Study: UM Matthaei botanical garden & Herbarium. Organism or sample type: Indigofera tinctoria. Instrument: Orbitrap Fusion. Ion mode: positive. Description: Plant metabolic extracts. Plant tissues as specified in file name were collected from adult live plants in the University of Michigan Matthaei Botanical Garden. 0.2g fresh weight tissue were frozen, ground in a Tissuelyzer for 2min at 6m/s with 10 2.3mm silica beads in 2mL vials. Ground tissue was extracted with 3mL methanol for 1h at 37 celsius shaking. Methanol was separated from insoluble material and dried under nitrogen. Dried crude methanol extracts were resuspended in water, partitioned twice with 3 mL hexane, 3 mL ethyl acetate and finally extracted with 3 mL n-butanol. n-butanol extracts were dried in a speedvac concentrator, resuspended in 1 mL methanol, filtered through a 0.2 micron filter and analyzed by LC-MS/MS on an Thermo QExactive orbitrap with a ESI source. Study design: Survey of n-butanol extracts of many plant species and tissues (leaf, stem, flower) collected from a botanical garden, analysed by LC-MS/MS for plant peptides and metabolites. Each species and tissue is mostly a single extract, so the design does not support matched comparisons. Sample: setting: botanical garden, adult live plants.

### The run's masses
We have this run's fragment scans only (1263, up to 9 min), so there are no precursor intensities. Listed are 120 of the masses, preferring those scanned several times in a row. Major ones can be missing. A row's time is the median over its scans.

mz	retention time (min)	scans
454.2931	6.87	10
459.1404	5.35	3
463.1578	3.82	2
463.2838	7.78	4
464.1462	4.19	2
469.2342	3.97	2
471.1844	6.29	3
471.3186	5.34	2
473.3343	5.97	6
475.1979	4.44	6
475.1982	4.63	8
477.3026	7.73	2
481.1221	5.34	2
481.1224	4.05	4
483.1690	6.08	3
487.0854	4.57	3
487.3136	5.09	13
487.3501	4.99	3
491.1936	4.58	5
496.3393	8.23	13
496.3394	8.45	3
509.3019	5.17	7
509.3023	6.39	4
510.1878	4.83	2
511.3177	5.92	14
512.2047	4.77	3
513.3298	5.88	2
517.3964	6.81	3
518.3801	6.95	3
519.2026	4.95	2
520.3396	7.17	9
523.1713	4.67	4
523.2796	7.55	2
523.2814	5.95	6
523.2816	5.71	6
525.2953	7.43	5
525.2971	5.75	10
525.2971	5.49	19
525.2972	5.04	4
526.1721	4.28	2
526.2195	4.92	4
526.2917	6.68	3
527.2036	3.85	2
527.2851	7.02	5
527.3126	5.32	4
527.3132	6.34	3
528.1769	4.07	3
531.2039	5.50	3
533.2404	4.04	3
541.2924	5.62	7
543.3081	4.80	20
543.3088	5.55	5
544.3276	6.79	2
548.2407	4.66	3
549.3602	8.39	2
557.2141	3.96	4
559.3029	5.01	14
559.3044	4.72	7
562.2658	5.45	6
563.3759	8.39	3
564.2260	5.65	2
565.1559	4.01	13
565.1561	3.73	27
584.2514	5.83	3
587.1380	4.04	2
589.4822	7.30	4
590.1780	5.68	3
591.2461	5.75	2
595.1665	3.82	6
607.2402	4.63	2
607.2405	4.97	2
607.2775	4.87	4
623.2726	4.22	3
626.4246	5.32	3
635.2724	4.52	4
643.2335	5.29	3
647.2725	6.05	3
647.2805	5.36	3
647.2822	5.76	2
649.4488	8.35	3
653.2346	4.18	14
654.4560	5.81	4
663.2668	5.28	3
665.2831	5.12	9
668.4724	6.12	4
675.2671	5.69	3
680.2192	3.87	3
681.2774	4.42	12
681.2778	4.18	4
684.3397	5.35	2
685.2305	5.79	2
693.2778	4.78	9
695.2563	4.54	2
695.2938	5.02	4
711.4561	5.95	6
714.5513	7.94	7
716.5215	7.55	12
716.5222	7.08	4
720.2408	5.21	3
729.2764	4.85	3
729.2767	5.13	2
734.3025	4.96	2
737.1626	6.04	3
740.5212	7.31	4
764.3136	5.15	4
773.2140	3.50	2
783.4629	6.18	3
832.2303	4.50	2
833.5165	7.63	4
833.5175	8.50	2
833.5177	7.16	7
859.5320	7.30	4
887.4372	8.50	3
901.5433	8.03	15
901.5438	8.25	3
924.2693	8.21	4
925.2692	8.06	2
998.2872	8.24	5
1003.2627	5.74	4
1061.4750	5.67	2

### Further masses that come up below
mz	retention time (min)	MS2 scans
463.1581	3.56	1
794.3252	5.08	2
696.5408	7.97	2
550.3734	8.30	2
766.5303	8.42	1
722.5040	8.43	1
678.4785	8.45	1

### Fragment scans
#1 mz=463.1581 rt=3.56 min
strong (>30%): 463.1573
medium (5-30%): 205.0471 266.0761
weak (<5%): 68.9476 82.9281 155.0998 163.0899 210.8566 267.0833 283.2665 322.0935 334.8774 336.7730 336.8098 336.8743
[M+Na]+ of C21H28O10; best candidate, uncertain: COc1cc(C(O)C(CO)Oc2c(OC)cc(C(O)C(O)CO)cc2OC)ccc1O. This scan alone may not settle the call. Estimated probability 0.58.
Fragment ions: 205.0471 = C9H10NaO4+; 266.0761 = C11H15NaO6+•; 267.0833 = C11H16NaO6+; 463.1573 = C21H28NaO10+ (precursor)
Ranked candidates for C21H28O10 [M+Na]+: COc1cc(C(O)C(CO)Oc2c(OC)cc(C(O)C(O)CO)cc2OC)ccc1O (0.58); other (0.42)

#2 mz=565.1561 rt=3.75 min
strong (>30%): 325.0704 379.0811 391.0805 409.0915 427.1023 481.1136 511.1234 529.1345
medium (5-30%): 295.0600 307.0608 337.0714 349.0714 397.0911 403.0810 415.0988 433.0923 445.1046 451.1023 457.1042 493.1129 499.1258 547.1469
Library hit: Isoschaftoside; C26H28O14; [M+H]+; O=c1cc(-c2ccc(O)cc2)oc2c(C3OC(CO)C(O)C(O)C3O)c(O)c(C3OCC(O)C(O)C3O)c(O)c12. (Phenylpropanoids and polyketides > Flavonoids).
Fragment ions: 295.0600 = C17H11O5+; 307.0608 = C18H11O5+; 325.0704 = C18H13O6+; 337.0714 = C19H13O6+; 397.0911 = C21H17O8+; 403.0810 = C23H15O7+; 427.1023 = C22H19O9+; 433.0923 = C24H17O8+; 451.1023 = C24H19O9+; 481.1136 = C25H21O10+; 493.1129 = C26H21O10+; 499.1258 = C25H23O11+; 511.1234 = C26H23O11+ (loss of 3 H2O); 529.1345 = C26H25O12+ (loss of 2 H2O)

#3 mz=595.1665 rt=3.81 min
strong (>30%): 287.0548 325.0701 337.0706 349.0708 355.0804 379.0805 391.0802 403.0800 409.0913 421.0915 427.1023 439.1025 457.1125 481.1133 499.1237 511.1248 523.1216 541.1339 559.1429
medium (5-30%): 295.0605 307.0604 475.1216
Level 2: Vicenin 2 | C27H30O15 | [M+H]+ | O=c1cc(-c2ccc(O)cc2)oc2c(C3OC(CO)C(O)C(O)C3O)c(O)c(C3OC(CO)C(O)C(O)C3O)c(O)c12. Class: Phenylpropanoids and polyketides > Flavonoids.
Fragment ions: 287.0548 = C15H11O6+; 295.0605 = C17H11O5+; 307.0604 = C18H11O5+; 325.0701 = C18H13O6+; 337.0706 = C19H13O6+; 355.0804 = C19H15O7+; 427.1023 = C22H19O9+; 457.1125 = C23H21O10+; 481.1133 = C25H21O10+; 499.1237 = C25H23O11+; 511.1248 = C26H23O11+; 523.1216 = C27H23O11+; 541.1339 = C27H25O12+ (loss of 3 H2O); 559.1429 = C27H27O13+ (loss of 2 H2O)

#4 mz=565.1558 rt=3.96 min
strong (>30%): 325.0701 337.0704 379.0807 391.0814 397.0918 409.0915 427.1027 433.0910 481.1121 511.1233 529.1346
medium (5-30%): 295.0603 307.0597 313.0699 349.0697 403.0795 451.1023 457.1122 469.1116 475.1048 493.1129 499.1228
Isoschaftoside, C26H28O14, [M+H]+, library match (level 2). SMILES O=c1cc(-c2ccc(O)cc2)oc2c(C3OC(CO)C(O)C(O)C3O)c(O)c(C3OCC(O)C(O)C3O)c(O)c12 Could also be Schaftoside (O=c1cc(-c2ccc(O)cc2)oc2c(C3OCC(O)C(O)C3O)c(O)c(C3OC(CO)C(O)C(O)C3O)c(O)c12). (Phenylpropanoids and polyketides > Flavonoids).
Fragment ions: 295.0603 = C17H11O5+; 307.0597 = C18H11O5+; 325.0701 = C18H13O6+; 337.0704 = C19H13O6+; 397.0918 = C21H17O8+; 427.1027 = C22H19O9+; 433.0910 = C24H17O8+; 451.1023 = C24H19O9+; 457.1122 = C23H21O10+; 469.1116 = C24H21O10+; 475.1048 = C26H19O9+; 481.1121 = C25H21O10+; 493.1129 = C26H21O10+; 499.1228 = C25H23O11+; 511.1233 = C26H23O11+ (loss of 3 H2O); 529.1346 = C26H25O12+ (loss of 2 H2O)

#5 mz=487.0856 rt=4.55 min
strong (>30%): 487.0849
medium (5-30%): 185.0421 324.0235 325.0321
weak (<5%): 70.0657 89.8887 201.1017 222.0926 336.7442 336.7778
[M+Na]+ of C21H20O12; a weak lead is Hyperoside, O=c1c(OC2OC(CO)C(O)C(O)C2O)c(-c2ccc(O)c(O)c2)oc2cc(O)cc(O)c12 or something close to it. Estimated probability 0.64. Class: Flavonoids.
Fragment ions: 185.0421 = C6H10NaO5+; 324.0235 = C15H9NaO7+•; 325.0321 = C15H10NaO7+; 487.0849 = C21H20NaO12+ (precursor)

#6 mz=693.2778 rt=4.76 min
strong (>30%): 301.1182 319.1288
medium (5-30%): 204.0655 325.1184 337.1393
Likely formula C35H40N4O11 ([M+H]+, ion C35H41N4O11+). Estimated probability 0.74. Class: Tetrapyrroles and derivatives.
Fragment ions: 204.0655 = C11H10NO3+; 301.1182 = C16H17N2O4+; 319.1288 = C16H19N2O5+; 325.1184 = C18H17N2O4+; 337.1393 = C16H21N2O6+
Ranked candidates for C35H40N4O11 [M+H]+: COC(=O)C1C(=O)c2c([nH]c(Cc3[nH]c(C=O)c(C)c3CCO)c2C)C1c1[nH]c(C=C2NC(=O)C(C(O)CO)=C2CO)c(C)c1CCC(=O)O (in silico) (0.11); other (0.89)

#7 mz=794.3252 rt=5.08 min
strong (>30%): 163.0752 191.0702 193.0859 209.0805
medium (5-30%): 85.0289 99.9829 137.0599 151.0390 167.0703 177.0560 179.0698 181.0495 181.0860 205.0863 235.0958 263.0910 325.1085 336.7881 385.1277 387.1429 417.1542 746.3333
[M+NH4]+ of C38H48O17; a weak lead is COc1cc(C(O)C(CO)Oc2c(OC)cc(C3OC(c4cc(OC)c(O)c(OC)c4)C4COCC34)cc2OC)ccc1OC1OC(CO)C(O)C(O)C1O or something close to it. Estimated probability 0.51. Class: Lignan glycosides.
Fragment ions: 85.0289 = C4H5O2+; 137.0599 = C8H9O2+; 151.0390 = C8H7O3+; 163.0752 = C10H11O2+; 167.0703 = C9H11O3+; 179.0698 = C10H11O3+; 181.0495 = C9H9O4+; 181.0860 = C10H13O3+; 191.0702 = C11H11O3+; 193.0859 = C11H13O3+; 205.0863 = C12H13O3+; 209.0805 = C11H13O4+; 235.0958 = C13H15O4+; 263.0910 = C14H15O5+; 325.1085 = C19H17O5+; 385.1277 = C21H21O7+; 387.1429 = C21H23O7+; 417.1542 = C22H25O8+

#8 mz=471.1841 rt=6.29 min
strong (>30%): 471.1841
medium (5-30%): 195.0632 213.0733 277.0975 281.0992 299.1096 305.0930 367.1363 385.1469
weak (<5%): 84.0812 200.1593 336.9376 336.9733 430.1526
[M+Na]+ of C20H32O11, probably CC(O)CC(=O)OC(C)CC(=O)OC(C)CC(=O)OC(C)CC(=O)OC(C)CC(=O)O. Estimated probability 0.77. Class: Carboxylic acids and derivatives.
Fragment ions: 195.0632 = C8H12NaO4+; 213.0733 = C8H14NaO5+; 281.0992 = C12H18NaO6+; 299.1096 = C12H20NaO7+; 367.1363 = C16H24NaO8+; 385.1469 = C16H26NaO9+ (loss of C4H6O2); 471.1841 = C20H32NaO11+ (precursor)
Ranked candidates for C20H32O11 [M+Na]+: CC(O)CC(=O)OC(C)CC(=O)OC(C)CC(=O)OC(C)CC(=O)OC(C)CC(=O)O (0.77); other (0.23)

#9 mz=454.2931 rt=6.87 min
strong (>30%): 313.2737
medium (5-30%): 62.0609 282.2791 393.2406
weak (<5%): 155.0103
LPE 16:0, C21H44NO7P, [M+H]+; lysophosphatidylethanolamine by its class-specific fragments.
Fragment ions: 62.0609 = C2H8NO+; 155.0103 = C3H8O5P+; 282.2791 = C18H36NO+; 313.2737 = C19H37O3+; 393.2406 = C19H38O6P+ (loss of C2H7NO)

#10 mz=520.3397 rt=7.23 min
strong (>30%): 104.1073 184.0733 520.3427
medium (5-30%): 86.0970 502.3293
Fragments are those of a lysophosphatidylcholine. Mass fits LPC 18:2, C26H50NO7P, as [M+H]+.
Fragment ions: 86.0970 = C5H12N+; 104.1073 = C5H14NO+; 184.0733 = C5H15NO4P+; 502.3293 = C26H49NO6P+ (loss of H2O); 520.3427 = C26H51NO7P+ (precursor)

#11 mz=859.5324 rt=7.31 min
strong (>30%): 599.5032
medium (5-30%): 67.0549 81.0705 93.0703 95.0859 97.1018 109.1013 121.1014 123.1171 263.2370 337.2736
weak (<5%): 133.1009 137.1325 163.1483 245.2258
Tentatively the lipid PI 36:4 (C45H79O13P, [M+H]+). Estimated probability 0.69.
Fragment ions: 67.0549 = C5H7+; 81.0705 = C6H9+; 93.0703 = C7H9+; 95.0859 = C7H11+; 97.1018 = C7H13+; 109.1013 = C8H13+; 121.1014 = C9H13+; 123.1171 = C9H15+; 133.1009 = C10H13+; 137.1325 = C10H17+; 163.1483 = C12H19+; 245.2258 = C18H29+; 263.2370 = C18H31O+; 337.2736 = C21H37O3+; 599.5032 = C39H67O4+

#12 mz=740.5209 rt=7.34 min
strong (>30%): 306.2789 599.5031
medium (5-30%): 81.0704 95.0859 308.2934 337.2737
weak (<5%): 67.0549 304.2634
Lipid: PE 36:4 (C41H74NO8P, [M+H]+).
Fragment ions: 67.0549 = C5H7+; 81.0704 = C6H9+; 95.0859 = C7H11+; 304.2634 = C20H34NO+; 306.2789 = C20H36NO+; 337.2737 = C21H37O3+; 599.5031 = C39H67O4+

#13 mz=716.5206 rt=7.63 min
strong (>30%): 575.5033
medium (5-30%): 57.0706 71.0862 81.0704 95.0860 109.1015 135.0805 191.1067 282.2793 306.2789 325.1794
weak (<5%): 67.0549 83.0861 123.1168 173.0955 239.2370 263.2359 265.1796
phosphatidylethanolamine; PE 34:2; C39H74NO8P; [M+H]+.
Fragment ions: 57.0706 = C4H9+; 67.0549 = C5H7+; 71.0862 = C5H11+; 81.0704 = C6H9+; 83.0861 = C6H11+; 95.0860 = C7H11+; 109.1015 = C8H13+; 123.1168 = C9H15+; 135.0805 = C9H11O+; 173.0955 = C12H13O+; 191.1067 = C12H15O2+; 239.2370 = C16H31O+; 263.2359 = C18H31O+; 265.1796 = C16H25O3+; 282.2793 = C18H36NO+; 306.2789 = C20H36NO+; 575.5033 = C37H67O4+

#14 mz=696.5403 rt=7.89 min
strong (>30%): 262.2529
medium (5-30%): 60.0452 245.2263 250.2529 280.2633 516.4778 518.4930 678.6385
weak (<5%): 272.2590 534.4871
Tentatively the lipid HexCer 34:3;O2 (C40H73NO8, [M+H]+). Estimated probability 0.55.
Fragment ions: 60.0452 = C2H6NO+; 245.2263 = C18H29+; 250.2529 = C17H32N+; 262.2529 = C18H32N+; 272.2590 = C16H34NO2+; 280.2633 = C18H34NO+; 516.4778 = C34H62NO2+; 518.4930 = C34H64NO2+; 534.4871 = C34H64NO3+

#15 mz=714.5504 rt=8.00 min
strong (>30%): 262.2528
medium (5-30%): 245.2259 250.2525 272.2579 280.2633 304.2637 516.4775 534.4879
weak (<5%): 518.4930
Tentatively the lipid HexCer 34:2;O3 (C40H75NO9, [M+H]+). Estimated probability 0.63.
Fragment ions: 245.2259 = C18H29+; 250.2525 = C17H32N+; 262.2528 = C18H32N+; 272.2579 = C16H34NO2+; 280.2633 = C18H34NO+; 304.2637 = C20H34NO+; 516.4775 = C34H62NO2+; 518.4930 = C34H64NO2+; 534.4879 = C34H64NO3+

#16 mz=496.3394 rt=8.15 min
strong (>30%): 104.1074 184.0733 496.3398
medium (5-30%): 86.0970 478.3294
[M+H]+ of LPC 16:0, C24H50NO7P (rule-based lipid annotation).
Fragment ions: 86.0970 = C5H12N+; 104.1074 = C5H14NO+; 184.0733 = C5H15NO4P+; 478.3294 = C24H49NO6P+ (loss of H2O); 496.3398 = C24H51NO7P+ (precursor)

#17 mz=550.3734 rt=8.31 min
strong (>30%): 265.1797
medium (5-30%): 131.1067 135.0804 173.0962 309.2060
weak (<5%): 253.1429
[M+NH4]+ of C31H48O7; best candidate, uncertain: CCCCOCCOCC(O)COc1ccc(C(C)(C)c2ccc(OCC(O)COCCCC)cc2)cc1. Estimated probability 0.65. Class: Benzene and substituted derivatives.
Fragment ions: 131.1067 = C7H15O2+; 135.0804 = C9H11O+; 173.0962 = C12H13O+; 253.1429 = C14H21O4+; 265.1797 = C16H25O3+; 309.2060 = C18H29O4+
Ranked candidates for C31H48O7 [M+NH4]+: CCCCOCCOCC(O)COc1ccc(C(C)(C)c2ccc(OCC(O)COCCCC)cc2)cc1 (0.65); CC(C)COCCOCC(O)COc1ccc(C(C)(C)c2ccc(OCC(O)COCC(C)C)cc2)cc1 (in silico) (0.03); other (0.32)

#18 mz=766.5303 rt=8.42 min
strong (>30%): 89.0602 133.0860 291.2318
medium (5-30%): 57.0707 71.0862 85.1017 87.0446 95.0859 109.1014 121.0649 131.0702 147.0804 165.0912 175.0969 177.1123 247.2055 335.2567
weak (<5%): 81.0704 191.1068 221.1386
[M+NH4]+ of C39H72O13; a weak lead is CCCCCCCCCc1ccc(OCCOCCOCCOCCOCCOCCOCCOCCOCCOCCOCCOCCO)cc1 or something close to it. Estimated probability 0.52.
Fragment ions: 57.0707 = C4H9+; 71.0862 = C5H11+; 81.0704 = C6H9+; 85.1017 = C6H13+; 87.0446 = C4H7O2+; 89.0602 = C4H9O2+; 95.0859 = C7H11+; 109.1014 = C8H13+; 121.0649 = C8H9O+; 131.0702 = C6H11O3+; 133.0860 = C6H13O3+; 147.0804 = C10H11O+; 165.0912 = C10H13O2+; 175.0969 = C8H15O4+; 177.1123 = C8H17O4+; 191.1068 = C12H15O2+; 221.1386 = C10H21O5+; 247.2055 = C17H27O+; 291.2318 = C19H31O2+; 335.2567 = C21H35O3+
Ranked candidates for C39H72O13 [M+NH4]+: CCCCCCCCCc1ccc(OCCOCCOCCOCCOCCOCCOCCOCCOCCOCCOCCOCCO)cc1 (0.33); CCCCCCC(C)(C)c1ccc(OCCOCCOCCOCCOCCOCCOCCOCCOCCOCCOCCOCCO)cc1 (0.04); other (0.63)

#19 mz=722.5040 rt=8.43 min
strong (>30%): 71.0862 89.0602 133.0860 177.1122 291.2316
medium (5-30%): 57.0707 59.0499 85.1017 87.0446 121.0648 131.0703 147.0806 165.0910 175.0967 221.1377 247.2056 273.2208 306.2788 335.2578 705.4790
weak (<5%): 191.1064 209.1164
[M+NH4]+ of C37H68O12; a weak lead is CCCCCCCCCc1ccc(OCCOCCOCCOCCOCCOCCOCCOCCOCCOCCOCCO)cc1 or something close to it. Estimated probability 0.52. Class: Phenol ethers.
Fragment ions: 57.0707 = C4H9+; 59.0499 = C3H7O+; 71.0862 = C5H11+; 85.1017 = C6H13+; 87.0446 = C4H7O2+; 89.0602 = C4H9O2+; 121.0648 = C8H9O+; 131.0703 = C6H11O3+; 133.0860 = C6H13O3+; 147.0806 = C10H11O+; 165.0910 = C10H13O2+; 175.0967 = C8H15O4+; 177.1122 = C8H17O4+; 191.1064 = C12H15O2+; 209.1164 = C12H17O3+; 221.1377 = C10H21O5+; 247.2056 = C17H27O+; 273.2208 = C19H29O+; 291.2316 = C19H31O2+; 306.2788 = C20H36NO+; 335.2578 = C21H35O3+; 705.4790 = C37H69O12+ (loss of NH3)
Ranked candidates for C37H68O12 [M+NH4]+: CCCCCCCCCc1ccc(OCCOCCOCCOCCOCCOCCOCCOCCOCCOCCOCCO)cc1 (0.37); CCCCCCC(C)(C)c1ccc(OCCOCCOCCOCCOCCOCCOCCOCCOCCOCCOCCO)cc1 (0.11); CCC(C)CCC(CC)c1ccc(OCCOCCOCCOCCOCCOCCOCCOCCOCCOCCOCCO)cc1 (0.06); other (0.46)

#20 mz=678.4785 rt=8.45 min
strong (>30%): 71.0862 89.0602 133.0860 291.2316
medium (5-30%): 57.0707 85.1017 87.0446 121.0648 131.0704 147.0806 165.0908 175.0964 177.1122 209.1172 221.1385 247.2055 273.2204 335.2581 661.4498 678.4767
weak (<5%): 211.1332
[M+NH4]+ of C35H64O11; a weak lead is CCCCCCCCCc1ccc(OCCOCCOCCOCCOCCOCCOCCOCCOCCOCCO)cc1 or something close to it. Estimated probability 0.52. Class: Phenol ethers.
Fragment ions: 57.0707 = C4H9+; 71.0862 = C5H11+; 85.1017 = C6H13+; 87.0446 = C4H7O2+; 89.0602 = C4H9O2+; 121.0648 = C8H9O+; 131.0704 = C6H11O3+; 133.0860 = C6H13O3+; 147.0806 = C10H11O+; 165.0908 = C10H13O2+; 175.0964 = C8H15O4+; 177.1122 = C8H17O4+; 209.1172 = C12H17O3+; 211.1332 = C12H19O3+; 221.1385 = C10H21O5+; 247.2055 = C17H27O+; 273.2204 = C19H29O+; 291.2316 = C19H31O2+; 335.2581 = C21H35O3+; 661.4498 = C35H65O11+ (loss of NH3); 678.4767 = C35H68NO11+ (precursor)
Ranked candidates for C35H64O11 [M+NH4]+: CCCCCCCCCc1ccc(OCCOCCOCCOCCOCCOCCOCCOCCOCCOCCO)cc1 (0.18); CCCCCCC(C)(C)c1ccc(OCCOCCOCCOCCOCCOCCOCCOCCOCCOCCO)cc1 (0.14); CC(C)CC(C)CC(C)c1ccc(OCCOCCOCCOCCOCCOCCOCCOCCOCCOCCO)cc1 (0.06); other (0.62)

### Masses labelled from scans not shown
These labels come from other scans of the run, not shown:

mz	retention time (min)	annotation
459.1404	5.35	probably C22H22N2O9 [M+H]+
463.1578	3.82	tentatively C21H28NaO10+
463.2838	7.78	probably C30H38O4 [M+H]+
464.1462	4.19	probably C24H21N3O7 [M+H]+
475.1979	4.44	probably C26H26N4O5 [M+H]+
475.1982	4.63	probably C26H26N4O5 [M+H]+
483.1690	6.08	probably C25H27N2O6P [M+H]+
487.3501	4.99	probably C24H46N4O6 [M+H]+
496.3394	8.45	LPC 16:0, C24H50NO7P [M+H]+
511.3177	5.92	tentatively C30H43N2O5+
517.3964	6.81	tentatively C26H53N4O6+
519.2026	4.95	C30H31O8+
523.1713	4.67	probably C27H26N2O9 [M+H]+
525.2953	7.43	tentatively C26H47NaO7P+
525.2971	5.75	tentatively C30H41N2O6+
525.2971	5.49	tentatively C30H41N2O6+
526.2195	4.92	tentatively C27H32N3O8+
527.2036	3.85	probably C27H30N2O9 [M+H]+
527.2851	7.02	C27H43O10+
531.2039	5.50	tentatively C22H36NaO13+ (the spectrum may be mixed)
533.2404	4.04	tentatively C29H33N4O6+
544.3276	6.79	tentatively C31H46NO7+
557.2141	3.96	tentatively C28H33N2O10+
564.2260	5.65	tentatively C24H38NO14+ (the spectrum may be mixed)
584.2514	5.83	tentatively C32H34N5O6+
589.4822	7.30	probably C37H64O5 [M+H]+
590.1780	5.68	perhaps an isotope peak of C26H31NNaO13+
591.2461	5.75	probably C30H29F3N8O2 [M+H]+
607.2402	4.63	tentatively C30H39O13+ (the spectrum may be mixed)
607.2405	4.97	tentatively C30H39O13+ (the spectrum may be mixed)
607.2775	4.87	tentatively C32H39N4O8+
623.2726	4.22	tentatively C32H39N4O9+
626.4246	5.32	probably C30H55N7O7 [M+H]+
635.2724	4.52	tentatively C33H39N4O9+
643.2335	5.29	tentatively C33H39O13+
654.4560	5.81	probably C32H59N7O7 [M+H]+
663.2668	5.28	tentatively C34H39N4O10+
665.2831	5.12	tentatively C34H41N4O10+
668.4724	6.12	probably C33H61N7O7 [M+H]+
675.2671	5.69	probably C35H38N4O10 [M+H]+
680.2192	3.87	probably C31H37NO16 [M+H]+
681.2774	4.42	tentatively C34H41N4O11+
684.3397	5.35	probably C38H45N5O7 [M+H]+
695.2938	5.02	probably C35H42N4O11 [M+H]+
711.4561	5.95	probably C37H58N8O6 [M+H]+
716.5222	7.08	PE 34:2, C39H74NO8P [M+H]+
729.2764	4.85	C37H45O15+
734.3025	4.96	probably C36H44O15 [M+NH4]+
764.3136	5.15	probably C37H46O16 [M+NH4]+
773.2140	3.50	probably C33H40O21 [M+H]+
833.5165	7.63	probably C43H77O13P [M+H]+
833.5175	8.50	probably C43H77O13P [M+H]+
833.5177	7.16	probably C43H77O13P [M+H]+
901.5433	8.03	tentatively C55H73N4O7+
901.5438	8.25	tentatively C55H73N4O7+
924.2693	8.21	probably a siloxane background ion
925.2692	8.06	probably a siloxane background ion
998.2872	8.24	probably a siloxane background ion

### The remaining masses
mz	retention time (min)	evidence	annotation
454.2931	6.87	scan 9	LPE 16:0, C21H44NO7P [M+H]+
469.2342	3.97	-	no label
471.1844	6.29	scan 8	likely CC(O)CC(=O)OC(C)CC(=O)OC(C)CC(=O)OC(C)CC(=O)OC(C)CC(=O)O, C20H32O11 [M+Na]+
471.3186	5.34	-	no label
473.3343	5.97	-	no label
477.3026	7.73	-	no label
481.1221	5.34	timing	probably [M+Na]+ of the molecule that gives 459.1404 (C22H22N2O9)
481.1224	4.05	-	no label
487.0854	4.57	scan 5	tentatively Hyperoside or an isomer, C21H20O12 [M+Na]+
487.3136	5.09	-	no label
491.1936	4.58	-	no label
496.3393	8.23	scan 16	LPC 16:0, C24H50NO7P [M+H]+
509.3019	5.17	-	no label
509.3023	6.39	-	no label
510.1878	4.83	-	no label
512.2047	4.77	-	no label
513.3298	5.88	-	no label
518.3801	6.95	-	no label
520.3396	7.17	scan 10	LPC 18:2, C26H50NO7P [M+H]+
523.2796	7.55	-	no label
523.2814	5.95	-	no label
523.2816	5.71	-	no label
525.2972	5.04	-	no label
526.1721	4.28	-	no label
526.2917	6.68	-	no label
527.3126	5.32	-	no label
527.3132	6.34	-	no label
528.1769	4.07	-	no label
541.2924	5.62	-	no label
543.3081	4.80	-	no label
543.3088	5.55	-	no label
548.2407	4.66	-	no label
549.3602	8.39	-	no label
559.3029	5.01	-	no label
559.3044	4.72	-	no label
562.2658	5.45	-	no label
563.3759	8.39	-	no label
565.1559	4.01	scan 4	putatively Isoschaftoside or an isomer, C26H28O14 [M+H]+
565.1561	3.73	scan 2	putatively Isoschaftoside, C26H28O14 [M+H]+
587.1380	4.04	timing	probably [M+Na]+ of the molecule that gives 565.1559 (putatively Isoschaftoside or an isomer)
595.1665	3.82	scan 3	putatively Vicenin 2, C27H30O15 [M+H]+
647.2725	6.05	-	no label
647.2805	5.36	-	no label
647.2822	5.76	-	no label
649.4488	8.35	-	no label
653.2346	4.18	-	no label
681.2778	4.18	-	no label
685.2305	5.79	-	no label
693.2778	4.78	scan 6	probably C35H40N4O11 [M+H]+
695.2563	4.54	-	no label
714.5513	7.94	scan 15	tentatively HexCer 34:2;O3, C40H75NO9 [M+H]+
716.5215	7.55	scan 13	PE 34:2, C39H74NO8P [M+H]+
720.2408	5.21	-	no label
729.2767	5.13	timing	probably [M+H-H2O]+ of the molecule that gives 764.3136 (C37H46O16)
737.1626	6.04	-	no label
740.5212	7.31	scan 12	PE 36:4, C41H74NO8P [M+H]+
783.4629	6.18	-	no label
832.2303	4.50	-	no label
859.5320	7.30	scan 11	tentatively PI 36:4, C45H79O13P [M+H]+
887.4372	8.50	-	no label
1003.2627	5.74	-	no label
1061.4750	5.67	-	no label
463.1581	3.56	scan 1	tentatively COc1cc(C(O)C(CO)Oc2c(OC)cc(C(O)C(O)CO)cc2OC)ccc1O, C21H28O10 [M+Na]+
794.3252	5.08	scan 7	tentatively COc1cc(C(O)C(CO)Oc2c(OC)cc(C3OC(c4cc(OC)c(O)c(OC)c4)C4COCC34)cc2OC)ccc1OC1OC(CO)C(O)C(O)C1O or an isomer, C38H48O17 [M+NH4]+
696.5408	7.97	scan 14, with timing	tentatively HexCer 34:3;O2, C40H73NO8 [M+H]+, though it may just be [M+H-H2O]+ of the molecule that gives 714.5513 (tentatively HexCer 34:2;O3)
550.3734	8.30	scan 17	tentatively CCCCOCCOCC(O)COc1ccc(C(C)(C)c2ccc(OCC(O)COCCCC)cc2)cc1, C31H48O7 [M+NH4]+, usually a lab contaminant
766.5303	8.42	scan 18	tentatively CCCCCCCCCc1ccc(OCCOCCOCCOCCOCCOCCOCCOCCOCCOCCOCCOCCO)cc1 or an isomer, C39H72O13 [M+NH4]+, usually a lab contaminant
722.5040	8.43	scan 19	tentatively CCCCCCCCCc1ccc(OCCOCCOCCOCCOCCOCCOCCOCCOCCOCCOCCO)cc1 or an isomer, C37H68O12 [M+NH4]+, usually a lab contaminant
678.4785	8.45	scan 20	tentatively CCCCCCCCCc1ccc(OCCOCCOCCOCCOCCOCCOCCOCCOCCOCCO)cc1 or an isomer, C35H64O11 [M+NH4]+, usually a lab contaminant

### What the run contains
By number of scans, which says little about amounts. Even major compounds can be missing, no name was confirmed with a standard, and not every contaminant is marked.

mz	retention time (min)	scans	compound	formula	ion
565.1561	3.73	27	putatively Isoschaftoside	C26H28O14	[M+H]+
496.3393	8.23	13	LPC 16:0	C24H50NO7P	[M+H]+
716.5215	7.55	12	PE 34:2	C39H74NO8P	[M+H]+
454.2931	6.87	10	LPE 16:0	C21H44NO7P	[M+H]+
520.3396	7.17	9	LPC 18:2	C26H50NO7P	[M+H]+
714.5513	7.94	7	tentatively HexCer 34:2;O3	C40H75NO9	[M+H]+
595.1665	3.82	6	putatively Vicenin 2	C27H30O15	[M+H]+
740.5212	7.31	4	PE 36:4	C41H74NO8P	[M+H]+
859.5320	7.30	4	tentatively PI 36:4	C45H79O13P	[M+H]+
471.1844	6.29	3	likely CC(O)CC(=O)OC(C)CC(=O)OC(C)CC(=O)OC(C)CC(=O)OC(C)CC(=O)O	C20H32O11	[M+Na]+
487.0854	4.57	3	tentatively Hyperoside or an isomer	C21H20O12	[M+Na]+
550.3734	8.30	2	tentatively CCCCOCCOCC(O)COc1ccc(C(C)(C)c2ccc(OCC(O)COCCCC)cc2)cc1, usually a lab contaminant	C31H48O7	[M+NH4]+
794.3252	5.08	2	tentatively COc1cc(C(O)C(CO)Oc2c(OC)cc(C3OC(c4cc(OC)c(O)c(OC)c4)C4COCC34)cc2OC)ccc1OC1OC(CO)C(O)C(O)C1O or an isomer	C38H48O17	[M+NH4]+
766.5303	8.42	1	tentatively CCCCCCCCCc1ccc(OCCOCCOCCOCCOCCOCCOCCOCCOCCOCCOCCOCCO)cc1 or an isomer, usually a lab contaminant	C39H72O13	[M+NH4]+
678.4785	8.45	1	tentatively CCCCCCCCCc1ccc(OCCOCCOCCOCCOCCOCCOCCOCCOCCOCCO)cc1 or an isomer, usually a lab contaminant	C35H64O11	[M+NH4]+
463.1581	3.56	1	tentatively COc1cc(C(O)C(CO)Oc2c(OC)cc(C(O)C(O)CO)cc2OC)ccc1O	C21H28O10	[M+Na]+
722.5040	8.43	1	tentatively CCCCCCCCCc1ccc(OCCOCCOCCOCCOCCOCCOCCOCCOCCOCCOCCO)cc1 or an isomer, usually a lab contaminant	C37H68O12	[M+NH4]+